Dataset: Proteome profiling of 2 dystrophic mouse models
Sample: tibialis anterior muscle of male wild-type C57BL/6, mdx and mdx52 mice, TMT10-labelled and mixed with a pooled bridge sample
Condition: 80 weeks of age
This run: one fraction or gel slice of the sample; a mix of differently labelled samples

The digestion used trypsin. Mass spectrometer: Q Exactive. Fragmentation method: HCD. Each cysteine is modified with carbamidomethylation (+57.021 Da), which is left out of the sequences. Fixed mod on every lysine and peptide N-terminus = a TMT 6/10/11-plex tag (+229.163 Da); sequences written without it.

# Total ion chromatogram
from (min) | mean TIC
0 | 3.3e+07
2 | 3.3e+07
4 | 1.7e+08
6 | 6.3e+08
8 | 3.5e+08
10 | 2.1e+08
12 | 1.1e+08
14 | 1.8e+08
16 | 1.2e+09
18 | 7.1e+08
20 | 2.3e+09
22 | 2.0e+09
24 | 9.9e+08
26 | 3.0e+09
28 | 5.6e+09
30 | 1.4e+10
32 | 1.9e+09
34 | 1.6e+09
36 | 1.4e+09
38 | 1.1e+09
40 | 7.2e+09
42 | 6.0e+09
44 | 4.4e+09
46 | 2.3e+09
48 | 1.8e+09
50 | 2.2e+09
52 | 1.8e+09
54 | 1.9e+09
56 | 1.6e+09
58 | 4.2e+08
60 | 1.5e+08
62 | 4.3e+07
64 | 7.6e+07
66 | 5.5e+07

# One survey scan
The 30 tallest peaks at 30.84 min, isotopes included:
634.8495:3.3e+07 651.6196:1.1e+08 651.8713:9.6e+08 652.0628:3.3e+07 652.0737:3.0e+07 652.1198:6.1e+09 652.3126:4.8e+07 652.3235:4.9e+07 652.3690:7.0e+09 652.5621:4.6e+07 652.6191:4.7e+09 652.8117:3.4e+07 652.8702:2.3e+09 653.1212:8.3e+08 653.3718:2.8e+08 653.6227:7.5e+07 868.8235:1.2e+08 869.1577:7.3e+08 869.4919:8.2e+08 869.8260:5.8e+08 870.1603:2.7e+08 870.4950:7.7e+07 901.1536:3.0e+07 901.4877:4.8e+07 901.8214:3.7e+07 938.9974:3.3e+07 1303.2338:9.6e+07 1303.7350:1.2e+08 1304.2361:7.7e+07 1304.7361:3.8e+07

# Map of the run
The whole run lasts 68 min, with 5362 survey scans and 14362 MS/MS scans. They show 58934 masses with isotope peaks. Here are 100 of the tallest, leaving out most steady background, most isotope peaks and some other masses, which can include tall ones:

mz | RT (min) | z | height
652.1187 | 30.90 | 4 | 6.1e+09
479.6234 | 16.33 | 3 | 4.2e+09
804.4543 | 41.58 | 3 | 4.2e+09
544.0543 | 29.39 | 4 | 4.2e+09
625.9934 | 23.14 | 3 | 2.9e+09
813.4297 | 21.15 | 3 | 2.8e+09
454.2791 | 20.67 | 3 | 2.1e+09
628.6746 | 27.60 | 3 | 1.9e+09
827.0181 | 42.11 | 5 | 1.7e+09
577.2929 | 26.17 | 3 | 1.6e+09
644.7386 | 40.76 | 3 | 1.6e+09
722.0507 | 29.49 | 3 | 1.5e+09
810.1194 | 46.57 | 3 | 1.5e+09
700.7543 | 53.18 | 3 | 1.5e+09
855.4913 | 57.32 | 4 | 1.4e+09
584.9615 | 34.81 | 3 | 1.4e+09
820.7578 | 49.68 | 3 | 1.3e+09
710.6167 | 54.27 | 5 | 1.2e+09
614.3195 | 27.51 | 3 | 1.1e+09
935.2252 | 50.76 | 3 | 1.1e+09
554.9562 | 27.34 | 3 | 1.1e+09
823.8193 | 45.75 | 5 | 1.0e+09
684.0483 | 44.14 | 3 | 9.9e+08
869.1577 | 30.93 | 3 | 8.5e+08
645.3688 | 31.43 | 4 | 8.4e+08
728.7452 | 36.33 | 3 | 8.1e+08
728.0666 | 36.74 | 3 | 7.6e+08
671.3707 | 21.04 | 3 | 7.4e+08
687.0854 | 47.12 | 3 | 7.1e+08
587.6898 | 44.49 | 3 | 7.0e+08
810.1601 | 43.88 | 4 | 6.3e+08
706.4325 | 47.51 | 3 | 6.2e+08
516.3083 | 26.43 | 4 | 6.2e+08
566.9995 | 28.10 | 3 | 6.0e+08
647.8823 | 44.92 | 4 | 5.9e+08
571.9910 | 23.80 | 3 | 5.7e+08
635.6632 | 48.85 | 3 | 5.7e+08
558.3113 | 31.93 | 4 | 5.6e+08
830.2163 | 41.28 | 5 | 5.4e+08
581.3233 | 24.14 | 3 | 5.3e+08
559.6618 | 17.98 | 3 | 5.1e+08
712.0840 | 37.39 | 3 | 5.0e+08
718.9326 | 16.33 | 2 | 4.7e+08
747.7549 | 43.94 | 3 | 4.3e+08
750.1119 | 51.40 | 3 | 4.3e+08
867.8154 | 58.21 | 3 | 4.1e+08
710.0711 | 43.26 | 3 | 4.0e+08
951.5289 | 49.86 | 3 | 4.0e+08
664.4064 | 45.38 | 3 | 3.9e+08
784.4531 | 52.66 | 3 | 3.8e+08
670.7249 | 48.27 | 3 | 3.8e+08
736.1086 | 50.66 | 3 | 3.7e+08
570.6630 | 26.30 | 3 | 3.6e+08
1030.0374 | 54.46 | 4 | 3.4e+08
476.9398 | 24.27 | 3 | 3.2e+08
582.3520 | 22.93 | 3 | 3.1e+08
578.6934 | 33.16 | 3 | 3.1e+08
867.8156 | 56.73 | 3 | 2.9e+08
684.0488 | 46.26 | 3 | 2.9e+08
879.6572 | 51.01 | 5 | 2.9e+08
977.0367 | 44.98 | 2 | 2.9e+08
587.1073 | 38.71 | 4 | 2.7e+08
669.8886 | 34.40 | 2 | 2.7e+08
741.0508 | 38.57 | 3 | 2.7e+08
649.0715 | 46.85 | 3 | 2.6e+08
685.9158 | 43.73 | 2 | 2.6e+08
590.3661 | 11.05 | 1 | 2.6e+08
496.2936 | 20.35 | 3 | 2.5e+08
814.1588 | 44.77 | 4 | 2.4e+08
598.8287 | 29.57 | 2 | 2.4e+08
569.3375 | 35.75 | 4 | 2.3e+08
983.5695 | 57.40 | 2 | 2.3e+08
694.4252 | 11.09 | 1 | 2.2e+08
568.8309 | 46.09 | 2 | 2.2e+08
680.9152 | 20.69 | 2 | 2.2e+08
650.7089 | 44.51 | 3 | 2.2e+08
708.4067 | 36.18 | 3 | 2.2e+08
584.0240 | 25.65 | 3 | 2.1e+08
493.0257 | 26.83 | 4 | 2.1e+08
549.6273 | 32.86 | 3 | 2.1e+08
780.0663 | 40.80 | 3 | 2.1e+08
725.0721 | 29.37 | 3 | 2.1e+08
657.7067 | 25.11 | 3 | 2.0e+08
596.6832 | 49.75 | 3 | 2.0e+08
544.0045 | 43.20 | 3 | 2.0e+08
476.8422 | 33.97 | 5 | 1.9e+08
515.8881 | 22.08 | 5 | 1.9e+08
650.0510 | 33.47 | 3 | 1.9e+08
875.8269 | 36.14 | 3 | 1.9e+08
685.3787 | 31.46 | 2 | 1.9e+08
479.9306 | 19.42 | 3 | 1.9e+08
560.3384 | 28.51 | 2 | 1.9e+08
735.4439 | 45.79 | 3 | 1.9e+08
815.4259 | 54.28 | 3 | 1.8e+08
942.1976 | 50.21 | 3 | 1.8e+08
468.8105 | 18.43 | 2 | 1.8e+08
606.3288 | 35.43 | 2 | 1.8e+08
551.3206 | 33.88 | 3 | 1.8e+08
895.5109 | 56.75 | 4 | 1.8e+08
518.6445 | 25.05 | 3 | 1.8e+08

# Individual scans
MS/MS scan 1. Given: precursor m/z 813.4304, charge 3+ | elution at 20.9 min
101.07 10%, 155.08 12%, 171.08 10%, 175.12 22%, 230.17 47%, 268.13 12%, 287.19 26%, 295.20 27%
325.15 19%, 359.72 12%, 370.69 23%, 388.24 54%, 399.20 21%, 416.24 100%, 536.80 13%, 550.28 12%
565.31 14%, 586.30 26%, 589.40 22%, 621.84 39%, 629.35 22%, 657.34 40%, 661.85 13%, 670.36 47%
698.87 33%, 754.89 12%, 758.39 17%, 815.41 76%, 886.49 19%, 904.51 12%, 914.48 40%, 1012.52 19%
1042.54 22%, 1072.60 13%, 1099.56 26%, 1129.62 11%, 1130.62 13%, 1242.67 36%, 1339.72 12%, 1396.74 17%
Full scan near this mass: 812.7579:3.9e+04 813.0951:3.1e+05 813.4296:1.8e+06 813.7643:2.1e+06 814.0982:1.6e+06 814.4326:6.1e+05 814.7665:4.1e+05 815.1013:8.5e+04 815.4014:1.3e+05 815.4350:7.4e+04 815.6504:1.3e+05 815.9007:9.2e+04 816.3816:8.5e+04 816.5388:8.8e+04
Peptide call: GEP(ox)GATGVQGPP(ox)GPAGEEGKR, probability 0.75
Assigned peaks:
imm Q: 101.07
int GP: 155.08
int P(ox)G: 171.08
y1: 175.12
whole tag: 230.17
int GPP(ox): 268.13
b1: 287.19
y3^2: 295.20
int GPP(ox)G: 325.15
y4^2: 359.72
a2: 388.24
b2: 416.24
y8^2: 536.80
y9^2: 565.31
b4: 586.30
y3: 589.40
y10^2: 621.84
a5: 629.35
b5: 657.34
y11-NH3^2: 661.85
y11^2: 670.36
y12^2: 698.87
b6: 758.39
b7: 815.41
a8: 886.49
y6: 904.51
b8: 914.48
b9: 1042.54
y8: 1072.60
b10: 1099.56
y9: 1129.62
y9 isotope: 1130.62
y10: 1242.67
y11: 1339.72
y12: 1396.74

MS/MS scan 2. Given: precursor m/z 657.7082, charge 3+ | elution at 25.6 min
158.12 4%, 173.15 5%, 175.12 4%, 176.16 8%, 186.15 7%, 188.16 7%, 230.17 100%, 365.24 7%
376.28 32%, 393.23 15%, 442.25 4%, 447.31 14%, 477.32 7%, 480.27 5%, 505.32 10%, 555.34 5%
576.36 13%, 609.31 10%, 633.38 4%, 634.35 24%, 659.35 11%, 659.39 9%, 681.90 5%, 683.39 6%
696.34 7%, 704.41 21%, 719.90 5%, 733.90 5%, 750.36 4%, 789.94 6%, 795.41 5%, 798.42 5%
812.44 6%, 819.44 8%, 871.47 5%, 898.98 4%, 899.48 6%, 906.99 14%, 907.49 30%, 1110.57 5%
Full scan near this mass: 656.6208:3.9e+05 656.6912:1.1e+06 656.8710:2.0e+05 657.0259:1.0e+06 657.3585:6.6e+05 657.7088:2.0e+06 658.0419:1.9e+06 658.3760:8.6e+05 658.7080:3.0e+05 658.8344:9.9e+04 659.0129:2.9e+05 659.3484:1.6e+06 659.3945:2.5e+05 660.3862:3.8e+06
Peptide call: YSESVKDAQEK, probability 0.99
Assigned peaks:
whole tag: 230.17
a1: 365.24
y1: 376.28
b1: 393.23
b2: 480.27
y2: 505.32
b3: 609.31
y3: 633.38
b7^2: 634.35
y8^2: 681.90
b4: 696.34
y4: 704.41
b9^2: 733.90
y10^2: 789.94
b5: 795.41
b10^2: 798.42
y5: 819.44

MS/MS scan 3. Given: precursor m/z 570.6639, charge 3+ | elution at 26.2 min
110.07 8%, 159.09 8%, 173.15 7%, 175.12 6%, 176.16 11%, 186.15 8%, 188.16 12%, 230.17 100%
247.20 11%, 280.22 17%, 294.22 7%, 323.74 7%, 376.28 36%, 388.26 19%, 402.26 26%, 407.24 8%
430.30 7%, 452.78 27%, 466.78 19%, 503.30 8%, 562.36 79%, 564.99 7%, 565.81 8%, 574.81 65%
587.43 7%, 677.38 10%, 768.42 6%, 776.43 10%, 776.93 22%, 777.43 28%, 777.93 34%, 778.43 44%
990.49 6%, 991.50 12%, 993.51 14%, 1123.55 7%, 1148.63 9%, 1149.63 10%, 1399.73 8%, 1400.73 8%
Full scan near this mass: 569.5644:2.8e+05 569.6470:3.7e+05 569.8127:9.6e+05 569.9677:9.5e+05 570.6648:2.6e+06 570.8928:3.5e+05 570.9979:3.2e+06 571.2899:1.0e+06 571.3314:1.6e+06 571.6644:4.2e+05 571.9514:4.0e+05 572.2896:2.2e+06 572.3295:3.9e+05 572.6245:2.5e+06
Peptide call: KSEETDWK, probability 0.99
Assigned peaks:
imm W: 159.09
whole tag: 230.17
b1^2: 294.22
y1: 376.28
b3^2: 402.26
b4^2: 466.78
y2: 562.36
b6-H2O^2: 565.81
b6^2: 574.81
b1: 587.43
y3: 677.38
y4: 778.43
y7: 1123.55
b6: 1148.63
b6 isotope: 1149.63

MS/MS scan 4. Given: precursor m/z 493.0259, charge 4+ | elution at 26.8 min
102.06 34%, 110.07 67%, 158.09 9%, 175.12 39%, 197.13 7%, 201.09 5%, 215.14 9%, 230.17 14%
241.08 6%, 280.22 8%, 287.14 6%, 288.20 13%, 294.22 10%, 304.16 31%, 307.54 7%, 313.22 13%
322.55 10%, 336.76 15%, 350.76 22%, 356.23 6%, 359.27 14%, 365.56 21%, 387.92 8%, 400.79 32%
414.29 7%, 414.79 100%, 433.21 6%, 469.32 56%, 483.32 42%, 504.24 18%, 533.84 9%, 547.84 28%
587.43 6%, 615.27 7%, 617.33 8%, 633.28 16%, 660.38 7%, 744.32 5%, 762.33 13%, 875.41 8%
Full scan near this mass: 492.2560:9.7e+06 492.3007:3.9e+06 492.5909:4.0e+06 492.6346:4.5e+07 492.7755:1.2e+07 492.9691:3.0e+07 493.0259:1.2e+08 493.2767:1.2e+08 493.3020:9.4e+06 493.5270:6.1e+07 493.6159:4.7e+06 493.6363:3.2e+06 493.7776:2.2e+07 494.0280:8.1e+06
Peptide call: KIQHELEEAEER, probability 0.50; alternatively KLQHELEEAEER, probability 0.50
Mass alone cannot separate the I and L versions.
Assigned peaks, assuming the first:
imm E: 102.06
imm H: 110.07
y1-NH3: 158.09
y1: 175.12
int EA: 201.09
whole tag: 230.17
y2-NH3: 287.14
b1^2: 294.22
y2: 304.16
b4^3: 322.55
b2^2: 350.76
b5^3: 365.56
b3^2: 414.79
y3: 433.21
b4^2: 483.32
y4: 504.24
b5^2: 547.84
b1: 587.43
y5-H2O: 615.27
y5: 633.28
b7-NH3^2: 660.38
y6-H2O: 744.32
y6: 762.33
y7: 875.41

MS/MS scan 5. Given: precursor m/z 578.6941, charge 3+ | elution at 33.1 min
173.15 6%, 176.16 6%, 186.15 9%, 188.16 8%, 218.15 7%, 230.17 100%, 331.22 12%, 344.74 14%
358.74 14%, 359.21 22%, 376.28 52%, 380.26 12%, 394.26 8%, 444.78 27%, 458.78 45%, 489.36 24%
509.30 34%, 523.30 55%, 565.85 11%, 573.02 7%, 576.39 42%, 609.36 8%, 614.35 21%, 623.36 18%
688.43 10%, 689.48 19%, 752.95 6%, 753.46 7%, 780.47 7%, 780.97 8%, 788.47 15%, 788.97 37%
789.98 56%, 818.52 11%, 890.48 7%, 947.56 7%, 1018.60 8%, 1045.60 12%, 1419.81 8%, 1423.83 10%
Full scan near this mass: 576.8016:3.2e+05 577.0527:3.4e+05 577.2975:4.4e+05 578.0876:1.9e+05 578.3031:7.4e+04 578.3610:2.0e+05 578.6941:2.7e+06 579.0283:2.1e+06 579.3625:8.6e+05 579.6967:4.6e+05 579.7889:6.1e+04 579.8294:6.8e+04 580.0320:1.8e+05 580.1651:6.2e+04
Peptide call: EKAEELSLK, probability 0.99
Assigned peaks:
whole tag: 230.17
a1: 331.22
b2^2: 358.74
b1: 359.21
y1: 376.28
b3^2: 394.26
b4^2: 458.78
y2: 489.36
b5^2: 523.30
prec-NH3^3: 573.02
y3: 576.39
b7-H2O^2: 614.35
b7^2: 623.36
y8^2: 688.43
y4: 689.48
y5: 818.52
y6: 947.56
y7: 1018.60
b5: 1045.60

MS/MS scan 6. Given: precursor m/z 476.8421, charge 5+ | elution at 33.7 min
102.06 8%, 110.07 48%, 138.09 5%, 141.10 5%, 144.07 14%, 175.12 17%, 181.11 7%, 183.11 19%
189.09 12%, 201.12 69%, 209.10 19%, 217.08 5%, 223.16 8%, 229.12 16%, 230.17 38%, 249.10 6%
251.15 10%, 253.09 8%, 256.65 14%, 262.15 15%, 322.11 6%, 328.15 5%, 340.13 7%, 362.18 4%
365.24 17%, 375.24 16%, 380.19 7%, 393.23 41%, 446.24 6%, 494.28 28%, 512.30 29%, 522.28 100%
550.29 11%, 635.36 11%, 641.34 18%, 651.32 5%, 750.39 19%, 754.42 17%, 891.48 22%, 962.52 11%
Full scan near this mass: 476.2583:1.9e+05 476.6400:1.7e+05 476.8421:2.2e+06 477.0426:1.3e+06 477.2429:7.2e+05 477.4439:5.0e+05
Peptide call: YEIDLDTSDHAHLEHISR, probability 0.99
Assigned peaks:
imm E: 102.06
imm H: 110.07
y1: 175.12
int HA-CO: 181.11
int IS-H2O: 183.11
int TS: 189.09
int IS: 201.12
int HA: 209.10
int DT: 217.08
int HL-CO: 223.16
int ID: 229.12
whole tag: 230.17
int HL: 251.15
int DH: 253.09
y4^2: 256.65
y2: 262.15
int SDH-H2O: 322.11
int SDH: 340.13
int HLE-H2O: 362.18
a1: 365.24
y3: 375.24
int HLE: 380.19
b1: 393.23
y7^2: 446.24
a2: 494.28
y4: 512.30
b2: 522.28
y9^2: 550.29
b3: 635.36
y5: 641.34
y11^2: 651.32
b4: 750.39
y6: 754.42
y7: 891.48
y8: 962.52

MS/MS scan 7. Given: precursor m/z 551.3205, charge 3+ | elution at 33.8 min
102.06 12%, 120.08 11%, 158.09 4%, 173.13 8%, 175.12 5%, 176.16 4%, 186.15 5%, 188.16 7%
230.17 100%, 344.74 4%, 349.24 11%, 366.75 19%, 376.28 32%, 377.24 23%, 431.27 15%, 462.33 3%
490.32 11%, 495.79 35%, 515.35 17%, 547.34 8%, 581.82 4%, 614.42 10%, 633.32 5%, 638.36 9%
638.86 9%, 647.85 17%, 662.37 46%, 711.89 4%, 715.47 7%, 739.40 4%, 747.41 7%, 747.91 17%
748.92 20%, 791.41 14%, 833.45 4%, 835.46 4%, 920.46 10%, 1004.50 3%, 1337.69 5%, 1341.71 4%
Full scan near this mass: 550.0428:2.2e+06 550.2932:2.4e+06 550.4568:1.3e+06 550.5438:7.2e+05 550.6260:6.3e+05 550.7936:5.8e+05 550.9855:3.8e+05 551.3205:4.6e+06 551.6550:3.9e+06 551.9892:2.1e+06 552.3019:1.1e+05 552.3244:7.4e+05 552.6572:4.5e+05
Peptide call: FLGDEETVRK, probability 0.99
Assigned peaks:
imm E: 102.06
imm F: 120.08
whole tag: 230.17
a1: 349.24
y4^2: 366.75
y1: 376.28
b1: 377.24
y5^2: 431.27
a2: 462.33
b2: 490.32
y6^2: 495.79
y2-NH3: 515.35
b3: 547.34
y8^2: 581.82
y3-NH3: 614.42
y9^2: 638.36
y9^2 isotope: 638.86
b4: 662.37
y4-NH3: 715.47
b5: 791.41
b6: 920.46

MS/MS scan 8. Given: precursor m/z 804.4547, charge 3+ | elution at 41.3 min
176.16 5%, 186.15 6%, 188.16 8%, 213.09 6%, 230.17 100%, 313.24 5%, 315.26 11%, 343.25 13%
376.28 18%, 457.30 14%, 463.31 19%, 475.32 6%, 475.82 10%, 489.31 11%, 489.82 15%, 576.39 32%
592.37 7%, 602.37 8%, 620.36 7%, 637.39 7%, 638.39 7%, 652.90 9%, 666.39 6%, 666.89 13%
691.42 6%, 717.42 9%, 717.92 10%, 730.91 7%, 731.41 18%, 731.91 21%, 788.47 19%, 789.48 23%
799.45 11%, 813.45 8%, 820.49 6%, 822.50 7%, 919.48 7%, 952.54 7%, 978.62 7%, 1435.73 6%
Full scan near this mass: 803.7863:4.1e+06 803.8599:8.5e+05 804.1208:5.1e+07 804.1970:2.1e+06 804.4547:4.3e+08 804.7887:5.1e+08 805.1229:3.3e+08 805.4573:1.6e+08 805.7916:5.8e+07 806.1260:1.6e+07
Peptide call: LNYKPQEEYPDLSK, probability 0.99
Assigned peaks:
whole tag: 230.17
a1: 315.26
b1: 343.25
y1: 376.28
b2: 457.30
y2: 463.31
b4^2: 489.31
y3: 576.39
a3: 592.37
b3: 620.36
b7^2: 666.39
y4: 691.42
b8^2: 730.91
y5: 788.47

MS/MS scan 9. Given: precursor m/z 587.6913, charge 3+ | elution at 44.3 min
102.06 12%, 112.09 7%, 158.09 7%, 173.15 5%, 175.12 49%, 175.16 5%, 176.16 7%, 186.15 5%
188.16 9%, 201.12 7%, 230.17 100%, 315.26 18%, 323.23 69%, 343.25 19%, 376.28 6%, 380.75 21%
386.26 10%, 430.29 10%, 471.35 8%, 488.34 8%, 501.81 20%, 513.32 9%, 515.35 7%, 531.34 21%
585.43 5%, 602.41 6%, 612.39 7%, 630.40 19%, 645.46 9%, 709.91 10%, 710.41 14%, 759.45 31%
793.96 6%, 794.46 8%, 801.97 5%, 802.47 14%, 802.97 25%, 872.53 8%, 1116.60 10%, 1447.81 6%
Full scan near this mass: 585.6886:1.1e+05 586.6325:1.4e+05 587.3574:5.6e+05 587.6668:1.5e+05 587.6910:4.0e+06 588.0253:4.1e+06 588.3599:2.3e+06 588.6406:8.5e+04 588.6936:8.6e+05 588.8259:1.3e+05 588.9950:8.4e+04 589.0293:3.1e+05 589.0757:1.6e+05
Peptide call: ISTVELEDLKR, probability 0.99
Assigned peaks:
imm E: 102.06
imm R-NH3: 112.09
y1-NH3: 158.09
y1: 175.12
int TV: 201.12
whole tag: 230.17
a1: 315.26
y3^2: 323.23
b1: 343.25
y4^2: 380.75
b2: 430.29
int LK: 471.35
y6^2: 501.81
b3-H2O: 513.32
y2-NH3: 515.35
b3: 531.34
a4: 602.41
b4-H2O: 612.39
b4: 630.40
y3: 645.46
y10^2: 709.91
y10^2 isotope: 710.41
b5: 759.45
b6: 872.53
b8: 1116.60

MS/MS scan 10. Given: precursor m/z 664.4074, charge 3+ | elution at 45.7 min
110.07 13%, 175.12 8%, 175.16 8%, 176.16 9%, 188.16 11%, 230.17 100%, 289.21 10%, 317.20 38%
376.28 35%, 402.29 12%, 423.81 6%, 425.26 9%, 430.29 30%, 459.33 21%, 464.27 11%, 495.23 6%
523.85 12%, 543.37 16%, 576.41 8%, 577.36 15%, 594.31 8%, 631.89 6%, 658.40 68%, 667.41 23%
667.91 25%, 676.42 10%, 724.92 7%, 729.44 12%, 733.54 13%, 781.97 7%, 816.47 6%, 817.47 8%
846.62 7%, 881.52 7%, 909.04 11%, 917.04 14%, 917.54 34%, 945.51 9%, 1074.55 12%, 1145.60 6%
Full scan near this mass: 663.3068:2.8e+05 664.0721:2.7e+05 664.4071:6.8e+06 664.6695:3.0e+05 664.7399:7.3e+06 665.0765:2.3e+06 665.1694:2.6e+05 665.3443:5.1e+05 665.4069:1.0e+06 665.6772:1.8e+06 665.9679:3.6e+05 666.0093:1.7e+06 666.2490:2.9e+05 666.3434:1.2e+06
Peptide call: SLLDASEEAIKK, probability 0.99
Assigned peaks:
whole tag: 230.17
a1: 289.21
b1: 317.20
y1: 376.28
a2: 402.29
y3^2: 423.81
b2: 430.29
y4^2: 459.33
y5^2: 523.85
b3: 543.37
y7^2: 631.89
b4: 658.40
y8^2: 667.41
y8^2 isotope: 667.91
y9^2: 724.92
b5: 729.44
y2: 733.54
b6: 816.47
y3: 846.62
b7: 945.51
b8: 1074.55
b9: 1145.60

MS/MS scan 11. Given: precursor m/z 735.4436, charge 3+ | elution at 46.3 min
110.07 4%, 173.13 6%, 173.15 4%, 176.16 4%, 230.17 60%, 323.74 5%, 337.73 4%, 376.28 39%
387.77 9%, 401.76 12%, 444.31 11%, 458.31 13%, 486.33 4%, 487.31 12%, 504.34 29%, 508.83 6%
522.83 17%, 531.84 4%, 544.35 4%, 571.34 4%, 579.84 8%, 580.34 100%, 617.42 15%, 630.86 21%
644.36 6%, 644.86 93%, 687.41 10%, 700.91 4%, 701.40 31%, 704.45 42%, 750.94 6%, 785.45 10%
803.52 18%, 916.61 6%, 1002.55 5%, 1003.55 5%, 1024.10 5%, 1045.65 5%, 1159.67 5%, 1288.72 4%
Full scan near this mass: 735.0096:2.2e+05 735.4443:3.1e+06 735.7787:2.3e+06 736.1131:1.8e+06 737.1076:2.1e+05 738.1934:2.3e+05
Peptide call: SKQLEDELVSLQK, probability 0.99
Assigned peaks:
whole tag: 230.17
b2^2: 337.73
y1: 376.28
b3^2: 401.76
b4^2: 458.31
y2-H2O: 486.33
y2-NH3: 487.31
y2: 504.34
b5^2: 522.83
b6-H2O^2: 571.34
b6^2: 580.34
y3: 617.42
b7^2: 644.86
b8^2: 701.40
y4: 704.45
b9^2: 750.94
b10-H2O^2: 785.45
y5: 803.52
y6: 916.61
y7: 1045.65
b6: 1159.67
b7: 1288.72

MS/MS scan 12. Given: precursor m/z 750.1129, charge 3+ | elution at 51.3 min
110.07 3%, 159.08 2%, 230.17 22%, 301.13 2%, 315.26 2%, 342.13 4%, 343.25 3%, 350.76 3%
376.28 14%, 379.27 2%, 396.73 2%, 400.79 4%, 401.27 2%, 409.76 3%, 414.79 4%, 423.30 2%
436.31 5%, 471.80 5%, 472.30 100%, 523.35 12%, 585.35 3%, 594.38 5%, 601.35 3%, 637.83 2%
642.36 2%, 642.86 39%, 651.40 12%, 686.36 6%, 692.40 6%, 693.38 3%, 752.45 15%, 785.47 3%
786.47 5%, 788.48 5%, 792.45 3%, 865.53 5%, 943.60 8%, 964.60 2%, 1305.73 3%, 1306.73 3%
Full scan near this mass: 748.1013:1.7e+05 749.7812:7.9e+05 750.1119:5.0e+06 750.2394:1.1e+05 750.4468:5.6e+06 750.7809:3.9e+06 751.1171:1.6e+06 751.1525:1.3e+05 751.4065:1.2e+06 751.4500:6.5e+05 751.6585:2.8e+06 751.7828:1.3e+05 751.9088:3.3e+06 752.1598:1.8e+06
Peptide call: LKGADPEDVITGAFK, probability 0.99
Assigned peaks:
int TG: 159.08
whole tag: 230.17
a1: 315.26
int DPE: 342.13
b1: 343.25
b2^2: 350.76
y1: 376.28
b3^2: 379.27
b4^2: 414.79
b5^2: 472.30
y2: 523.35
b7^2: 585.35
y3: 594.38
int KGAD: 601.35
b8^2: 642.86
y4: 651.40
b9^2: 692.40
y5: 752.45
y6: 865.53
b5: 943.60
y7: 964.60
y10: 1305.73
y10 isotope: 1306.73

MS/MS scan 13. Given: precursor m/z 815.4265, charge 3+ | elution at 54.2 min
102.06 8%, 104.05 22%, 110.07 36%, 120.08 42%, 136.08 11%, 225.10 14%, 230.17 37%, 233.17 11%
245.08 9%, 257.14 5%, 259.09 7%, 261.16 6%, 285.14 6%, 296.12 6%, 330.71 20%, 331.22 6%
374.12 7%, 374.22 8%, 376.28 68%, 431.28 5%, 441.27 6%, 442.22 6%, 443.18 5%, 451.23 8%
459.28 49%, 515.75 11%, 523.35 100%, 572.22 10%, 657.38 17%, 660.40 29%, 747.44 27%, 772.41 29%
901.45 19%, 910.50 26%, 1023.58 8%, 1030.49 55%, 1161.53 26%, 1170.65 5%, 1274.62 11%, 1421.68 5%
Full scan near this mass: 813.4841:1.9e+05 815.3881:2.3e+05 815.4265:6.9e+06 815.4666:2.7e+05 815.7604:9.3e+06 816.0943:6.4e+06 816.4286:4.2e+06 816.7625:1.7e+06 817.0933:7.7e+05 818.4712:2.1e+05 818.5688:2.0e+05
Peptide call: TQPTDEEMLFIYSHFK, probability 0.99
Assigned peaks:
imm E: 102.06
imm M: 104.05
imm H: 110.07
imm F: 120.08
imm Y: 136.08
int SH: 225.10
whole tag: 230.17
int LF-CO: 233.17
int DE: 245.08
int HF-CO: 257.14
int EE: 259.09
int LF: 261.16
int HF: 285.14
y3^2: 330.71
b1: 331.22
int DEE: 374.12
y4^2: 374.22
y1: 376.28
a2: 431.28
b2-H2O: 441.27
int PTDE: 443.18
b2: 459.28
y2: 523.35
int PTDEE: 572.22
b4: 657.38
y3: 660.40
y4: 747.44
b5: 772.41
b6: 901.45
y5: 910.50
y6: 1023.58
b7: 1030.49
b8: 1161.53
y7: 1170.65
b9: 1274.62
b10: 1421.68

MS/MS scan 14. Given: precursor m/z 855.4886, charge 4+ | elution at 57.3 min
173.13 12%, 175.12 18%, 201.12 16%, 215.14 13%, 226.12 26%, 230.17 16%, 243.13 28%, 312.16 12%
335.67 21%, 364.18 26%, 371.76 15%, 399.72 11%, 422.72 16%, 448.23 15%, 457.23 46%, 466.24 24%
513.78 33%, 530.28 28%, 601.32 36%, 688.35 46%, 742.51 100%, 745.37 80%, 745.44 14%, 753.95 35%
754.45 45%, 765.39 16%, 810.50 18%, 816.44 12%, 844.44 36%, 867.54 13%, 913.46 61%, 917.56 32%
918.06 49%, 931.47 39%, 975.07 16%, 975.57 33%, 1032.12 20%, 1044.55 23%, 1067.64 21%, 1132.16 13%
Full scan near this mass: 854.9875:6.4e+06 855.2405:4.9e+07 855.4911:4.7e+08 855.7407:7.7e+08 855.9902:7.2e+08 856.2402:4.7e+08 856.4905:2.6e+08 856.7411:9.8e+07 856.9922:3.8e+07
Peptide call: EGNASGVSLLEALDTILPPTRPTDKPLR, probability 0.90
Assigned peaks:
int SL-CO: 173.13
y1: 175.12
int SL: 201.12
int TI: 215.14
whole tag: 230.17
int LE: 243.13
y4^2: 371.76
b3: 530.28
b4: 601.32
b5: 688.35
y4: 742.51
b6: 745.37
y11-NH3^2: 745.44
y11^2: 753.95
y11^2 isotope: 754.45
y12^2: 810.50
a7: 816.44
b7: 844.44
b8-H2O: 913.46
y14^2: 917.56
y14^2 isotope: 918.06
b8: 931.47
y15^2: 975.07
y15^2 isotope: 975.57
b9: 1044.55

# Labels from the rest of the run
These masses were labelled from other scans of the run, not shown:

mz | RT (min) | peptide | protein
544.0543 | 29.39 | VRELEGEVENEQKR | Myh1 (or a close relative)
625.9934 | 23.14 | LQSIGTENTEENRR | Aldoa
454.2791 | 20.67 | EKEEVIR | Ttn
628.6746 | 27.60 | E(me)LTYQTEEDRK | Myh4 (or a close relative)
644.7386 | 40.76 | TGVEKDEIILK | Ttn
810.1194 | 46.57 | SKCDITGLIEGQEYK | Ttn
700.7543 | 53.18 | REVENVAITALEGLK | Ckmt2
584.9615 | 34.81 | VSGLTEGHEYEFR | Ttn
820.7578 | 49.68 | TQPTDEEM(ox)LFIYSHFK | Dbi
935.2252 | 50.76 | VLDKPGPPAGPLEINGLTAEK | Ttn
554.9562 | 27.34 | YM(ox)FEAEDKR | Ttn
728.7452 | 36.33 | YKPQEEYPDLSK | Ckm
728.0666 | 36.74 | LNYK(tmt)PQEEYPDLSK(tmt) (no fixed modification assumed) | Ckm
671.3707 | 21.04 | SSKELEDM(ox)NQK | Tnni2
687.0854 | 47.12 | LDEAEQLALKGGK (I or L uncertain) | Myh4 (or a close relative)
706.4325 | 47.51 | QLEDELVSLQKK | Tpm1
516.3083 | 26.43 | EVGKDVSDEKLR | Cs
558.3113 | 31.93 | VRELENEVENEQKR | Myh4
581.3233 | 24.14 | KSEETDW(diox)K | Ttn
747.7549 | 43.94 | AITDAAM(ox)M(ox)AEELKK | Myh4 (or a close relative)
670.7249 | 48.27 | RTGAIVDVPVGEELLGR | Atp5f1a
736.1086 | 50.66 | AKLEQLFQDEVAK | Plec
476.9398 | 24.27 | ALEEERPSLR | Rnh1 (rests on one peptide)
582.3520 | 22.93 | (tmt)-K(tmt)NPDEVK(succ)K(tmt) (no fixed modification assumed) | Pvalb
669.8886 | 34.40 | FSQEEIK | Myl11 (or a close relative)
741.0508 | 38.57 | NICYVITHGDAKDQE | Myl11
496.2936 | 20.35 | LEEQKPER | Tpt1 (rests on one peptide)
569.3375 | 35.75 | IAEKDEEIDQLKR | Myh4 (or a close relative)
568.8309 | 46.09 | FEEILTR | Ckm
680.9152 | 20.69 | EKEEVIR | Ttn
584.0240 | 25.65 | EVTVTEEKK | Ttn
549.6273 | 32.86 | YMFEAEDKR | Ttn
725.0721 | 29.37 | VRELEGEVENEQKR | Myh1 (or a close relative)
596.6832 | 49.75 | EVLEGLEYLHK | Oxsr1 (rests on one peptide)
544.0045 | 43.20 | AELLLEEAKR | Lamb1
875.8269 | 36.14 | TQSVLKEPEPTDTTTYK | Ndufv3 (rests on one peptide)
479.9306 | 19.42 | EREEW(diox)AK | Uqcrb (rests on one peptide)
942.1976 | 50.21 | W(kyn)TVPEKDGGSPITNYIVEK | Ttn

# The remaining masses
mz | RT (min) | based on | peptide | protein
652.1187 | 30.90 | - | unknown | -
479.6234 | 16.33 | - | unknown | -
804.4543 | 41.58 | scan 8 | LNYKPQEEYPDLSK | Ckm
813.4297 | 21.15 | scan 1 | GEP(ox)GATGVQGPP(ox)GPAGEEGKR (uncertain) | Col1a1, if the peptide is right
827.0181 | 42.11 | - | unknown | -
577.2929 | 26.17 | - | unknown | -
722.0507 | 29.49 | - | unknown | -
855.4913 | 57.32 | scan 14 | EGNASGVSLLEALDTILPPTRPTDKPLR | Eef1a2
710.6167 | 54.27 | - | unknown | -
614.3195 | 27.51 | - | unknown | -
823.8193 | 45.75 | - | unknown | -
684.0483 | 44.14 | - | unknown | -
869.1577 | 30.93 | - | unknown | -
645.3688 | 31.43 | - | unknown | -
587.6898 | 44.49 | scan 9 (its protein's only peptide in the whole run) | ISTVELEDLKR | Aspn (rests on one peptide)
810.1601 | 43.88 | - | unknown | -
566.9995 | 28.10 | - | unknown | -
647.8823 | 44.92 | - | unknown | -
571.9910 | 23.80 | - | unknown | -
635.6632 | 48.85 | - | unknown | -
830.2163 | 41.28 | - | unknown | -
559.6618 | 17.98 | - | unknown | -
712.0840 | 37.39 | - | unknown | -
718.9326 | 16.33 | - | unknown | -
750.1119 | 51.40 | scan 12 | LKGADPEDVITGAFK | Myl11
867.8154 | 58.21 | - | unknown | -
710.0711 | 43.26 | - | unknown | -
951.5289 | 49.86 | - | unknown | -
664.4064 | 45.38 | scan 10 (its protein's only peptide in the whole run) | SLLDASEEAIKK | Vcl (rests on one peptide)
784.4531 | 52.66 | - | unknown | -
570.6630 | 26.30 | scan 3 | KSEETDWK | Ttn
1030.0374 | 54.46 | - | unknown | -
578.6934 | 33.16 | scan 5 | EKAEELSLK | Myom1
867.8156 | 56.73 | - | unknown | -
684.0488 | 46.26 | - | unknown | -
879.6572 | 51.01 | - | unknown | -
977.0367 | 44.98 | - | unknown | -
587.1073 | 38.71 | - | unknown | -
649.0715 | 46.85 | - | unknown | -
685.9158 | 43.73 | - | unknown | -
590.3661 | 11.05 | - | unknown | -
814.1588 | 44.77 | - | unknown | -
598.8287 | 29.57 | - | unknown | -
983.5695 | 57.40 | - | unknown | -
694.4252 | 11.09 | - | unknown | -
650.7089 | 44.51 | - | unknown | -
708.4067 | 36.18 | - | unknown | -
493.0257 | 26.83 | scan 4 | KIQHELEEAEER (I or L uncertain) | Myh4 (or a close relative)
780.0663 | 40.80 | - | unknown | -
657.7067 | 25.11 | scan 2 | YSESVKDAQEK | Tpm2
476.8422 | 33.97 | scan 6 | YEIDLDTSDHAHLEHISR | Pfkm
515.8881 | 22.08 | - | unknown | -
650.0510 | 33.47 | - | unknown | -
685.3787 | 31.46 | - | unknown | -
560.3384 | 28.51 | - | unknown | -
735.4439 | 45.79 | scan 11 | SKQLEDELVSLQK | Tpm1
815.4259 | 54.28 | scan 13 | TQPTDEEMLFIYSHFK | Dbi
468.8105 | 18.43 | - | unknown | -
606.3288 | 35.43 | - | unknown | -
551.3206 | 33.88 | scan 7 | FLGDEETVRK | Pgam2 (or a close relative)
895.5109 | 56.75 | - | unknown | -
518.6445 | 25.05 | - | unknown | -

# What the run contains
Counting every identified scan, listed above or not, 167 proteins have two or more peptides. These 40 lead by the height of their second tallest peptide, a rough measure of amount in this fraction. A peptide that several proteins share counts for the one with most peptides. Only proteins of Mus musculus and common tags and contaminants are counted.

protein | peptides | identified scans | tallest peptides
Titin (Ttn, A2ASS6) | 213 | 279 | 2.1e+09 1.6e+09 1.5e+09
Creatine kinase M-type (Ckm, P07310) | 16 | 37 | 4.2e+09 8.1e+08 2.2e+08
Myosin-4 (Myh4, Q5SX39) | 83 | 143 | 1.9e+09 7.1e+08 5.6e+08
Myosin regulatory light chain 11 (Myl11, P97457) | 16 | 28 | 4.3e+08 2.7e+08 2.7e+08
Tropomyosin alpha-1 chain (Tpm1, P58771) | 22 | 51 | 6.2e+08 1.9e+08 5.2e+07
Actin, alpha skeletal muscle (Acta1, P68134) | 17 | 36 | 1.7e+09 1.5e+08 1.2e+08
Parvalbumin alpha (Pvalb, P32848) | 9 | 15 | 3.1e+08 1.5e+08 3.7e+07
Plectin (Plec, Q9QXS1) | 16 | 19 | 3.7e+08 1.3e+08 4.5e+06
Laminin subunit gamma-1 (Lamc1, P02468) | 3 | 5 | 1.7e+08 1.3e+08 5.6e+06
Myosin light chain 1/3, skeletal muscle isoform (Myl1, P05977) | 13 | 21 | 1.3e+08 1.1e+08 4.0e+07
Nebulin (Neb, A0A571BF58) | 57 | 69 | 1.7e+08 8.7e+07 5.4e+07
Alpha-actinin-3 (Actn3, O88990) | 27 | 35 | 9.6e+07 8.7e+07 6.5e+07
Calsequestrin-1 (Casq1, O09165) | 10 | 12 | 1.1e+08 8.7e+07 1.0e+07
Myosin-1 (Myh1, Q5SX40) | 27 | 54 | 4.2e+09 7.8e+07 4.3e+07
Tropomyosin beta chain (Tpm2, P58774) | 17 | 25 | 2.0e+08 7.7e+07 2.8e+07
Sarcoplasmic/endoplasmic reticulum calcium ATPase 1 (Atp2a1, Q8R429) | 20 | 26 | 6.6e+07 6.3e+07 3.6e+07
Fructose-bisphosphate aldolase A (Aldoa, P05064) | 10 | 19 | 2.9e+09 5.2e+07 4.8e+07
Phosphoglycerate mutase 2 (Pgam2, O70250) | 5 | 8 | 1.8e+08 3.7e+07 1.8e+06
Triadin (Trdn, E9Q9K5) | 4 | 6 | 3.6e+07 3.3e+07 2.3e+06
Glycogen phosphorylase, muscle form (Pygm, Q9WUB3) | 16 | 19 | 1.2e+08 2.8e+07 2.6e+07
Myomesin-1 (Myom1, Q62234) | 14 | 18 | 3.1e+08 2.6e+07 1.0e+07
Heat shock cognate 71 kDa protein (Hspa8, P63017) | 9 | 12 | 6.1e+08 2.4e+07 3.0e+06
ATP-dependent 6-phosphofructokinase, muscle type (Pfkm, P47857) | 4 | 7 | 1.9e+08 2.3e+07 2.1e+06
Beta-enolase (Eno3, P21550) | 10 | 12 | 8.7e+07 2.2e+07 1.7e+07
Prelamin-A/C (Lmna, P48678) | 5 | 6 | 3.6e+07 2.2e+07 1.6e+06
Aspartate aminotransferase, mitochondrial (Got2, P05202) | 3 | 3 | 1.5e+08 2.2e+07 1.5e+06
Troponin I, fast skeletal muscle (Tnni2, P13412) | 6 | 15 | 7.4e+08 1.9e+07 9.2e+06
Albumin (Alb, P07724) | 10 | 11 | 2.2e+07 1.8e+07 1.0e+07
Myosin-2 (Myh2, G3UW82) | 5 | 6 | 1.7e+07 1.6e+07 6.2e+06
Elongation factor 1-alpha 2 (Eef1a2, P62631) | 2 | 4 | 1.4e+09 1.5e+07
Myosin-binding protein C, fast-type (Mybpc2, Q5XKE0) | 17 | 23 | 5.1e+07 1.4e+07 1.1e+07
Myosin-binding protein C, slow-type (Mybpc1, Q6P6L5) | 10 | 10 | 2.0e+07 1.4e+07 1.0e+07
CAP-Gly domain-containing linker protein 1 (Clip1, Q922J3) | 5 | 5 | 6.1e+07 1.3e+07 4.4e+06
Spectrin alpha chain, non-erythrocytic 1 (Sptan1, P16546) | 3 | 5 | 3.7e+07 1.3e+07 1.4e+06
L-lactate dehydrogenase A chain (Ldha, P06151) | 4 | 4 | 1.3e+07 1.3e+07 7.8e+06
Malate dehydrogenase, mitochondrial (Mdh2, P08249) | 6 | 7 | 2.3e+07 1.2e+07 7.1e+06
Glyceraldehyde-3-phosphate dehydrogenase (Gapdh, P16858) | 5 | 6 | 2.4e+07 1.2e+07 1.1e+07
Troponin T, fast skeletal muscle (Tnnt3, Q9QZ47) | 7 | 10 | 1.2e+07 1.1e+07 1.0e+07
Acyl-CoA-binding protein (Dbi, P31786) | 3 | 9 | 1.3e+09 1.1e+07 4.1e+06
Troponin C, skeletal muscle (Tnnc2, P20801) | 4 | 8 | 2.0e+07 1.1e+07 9.4e+06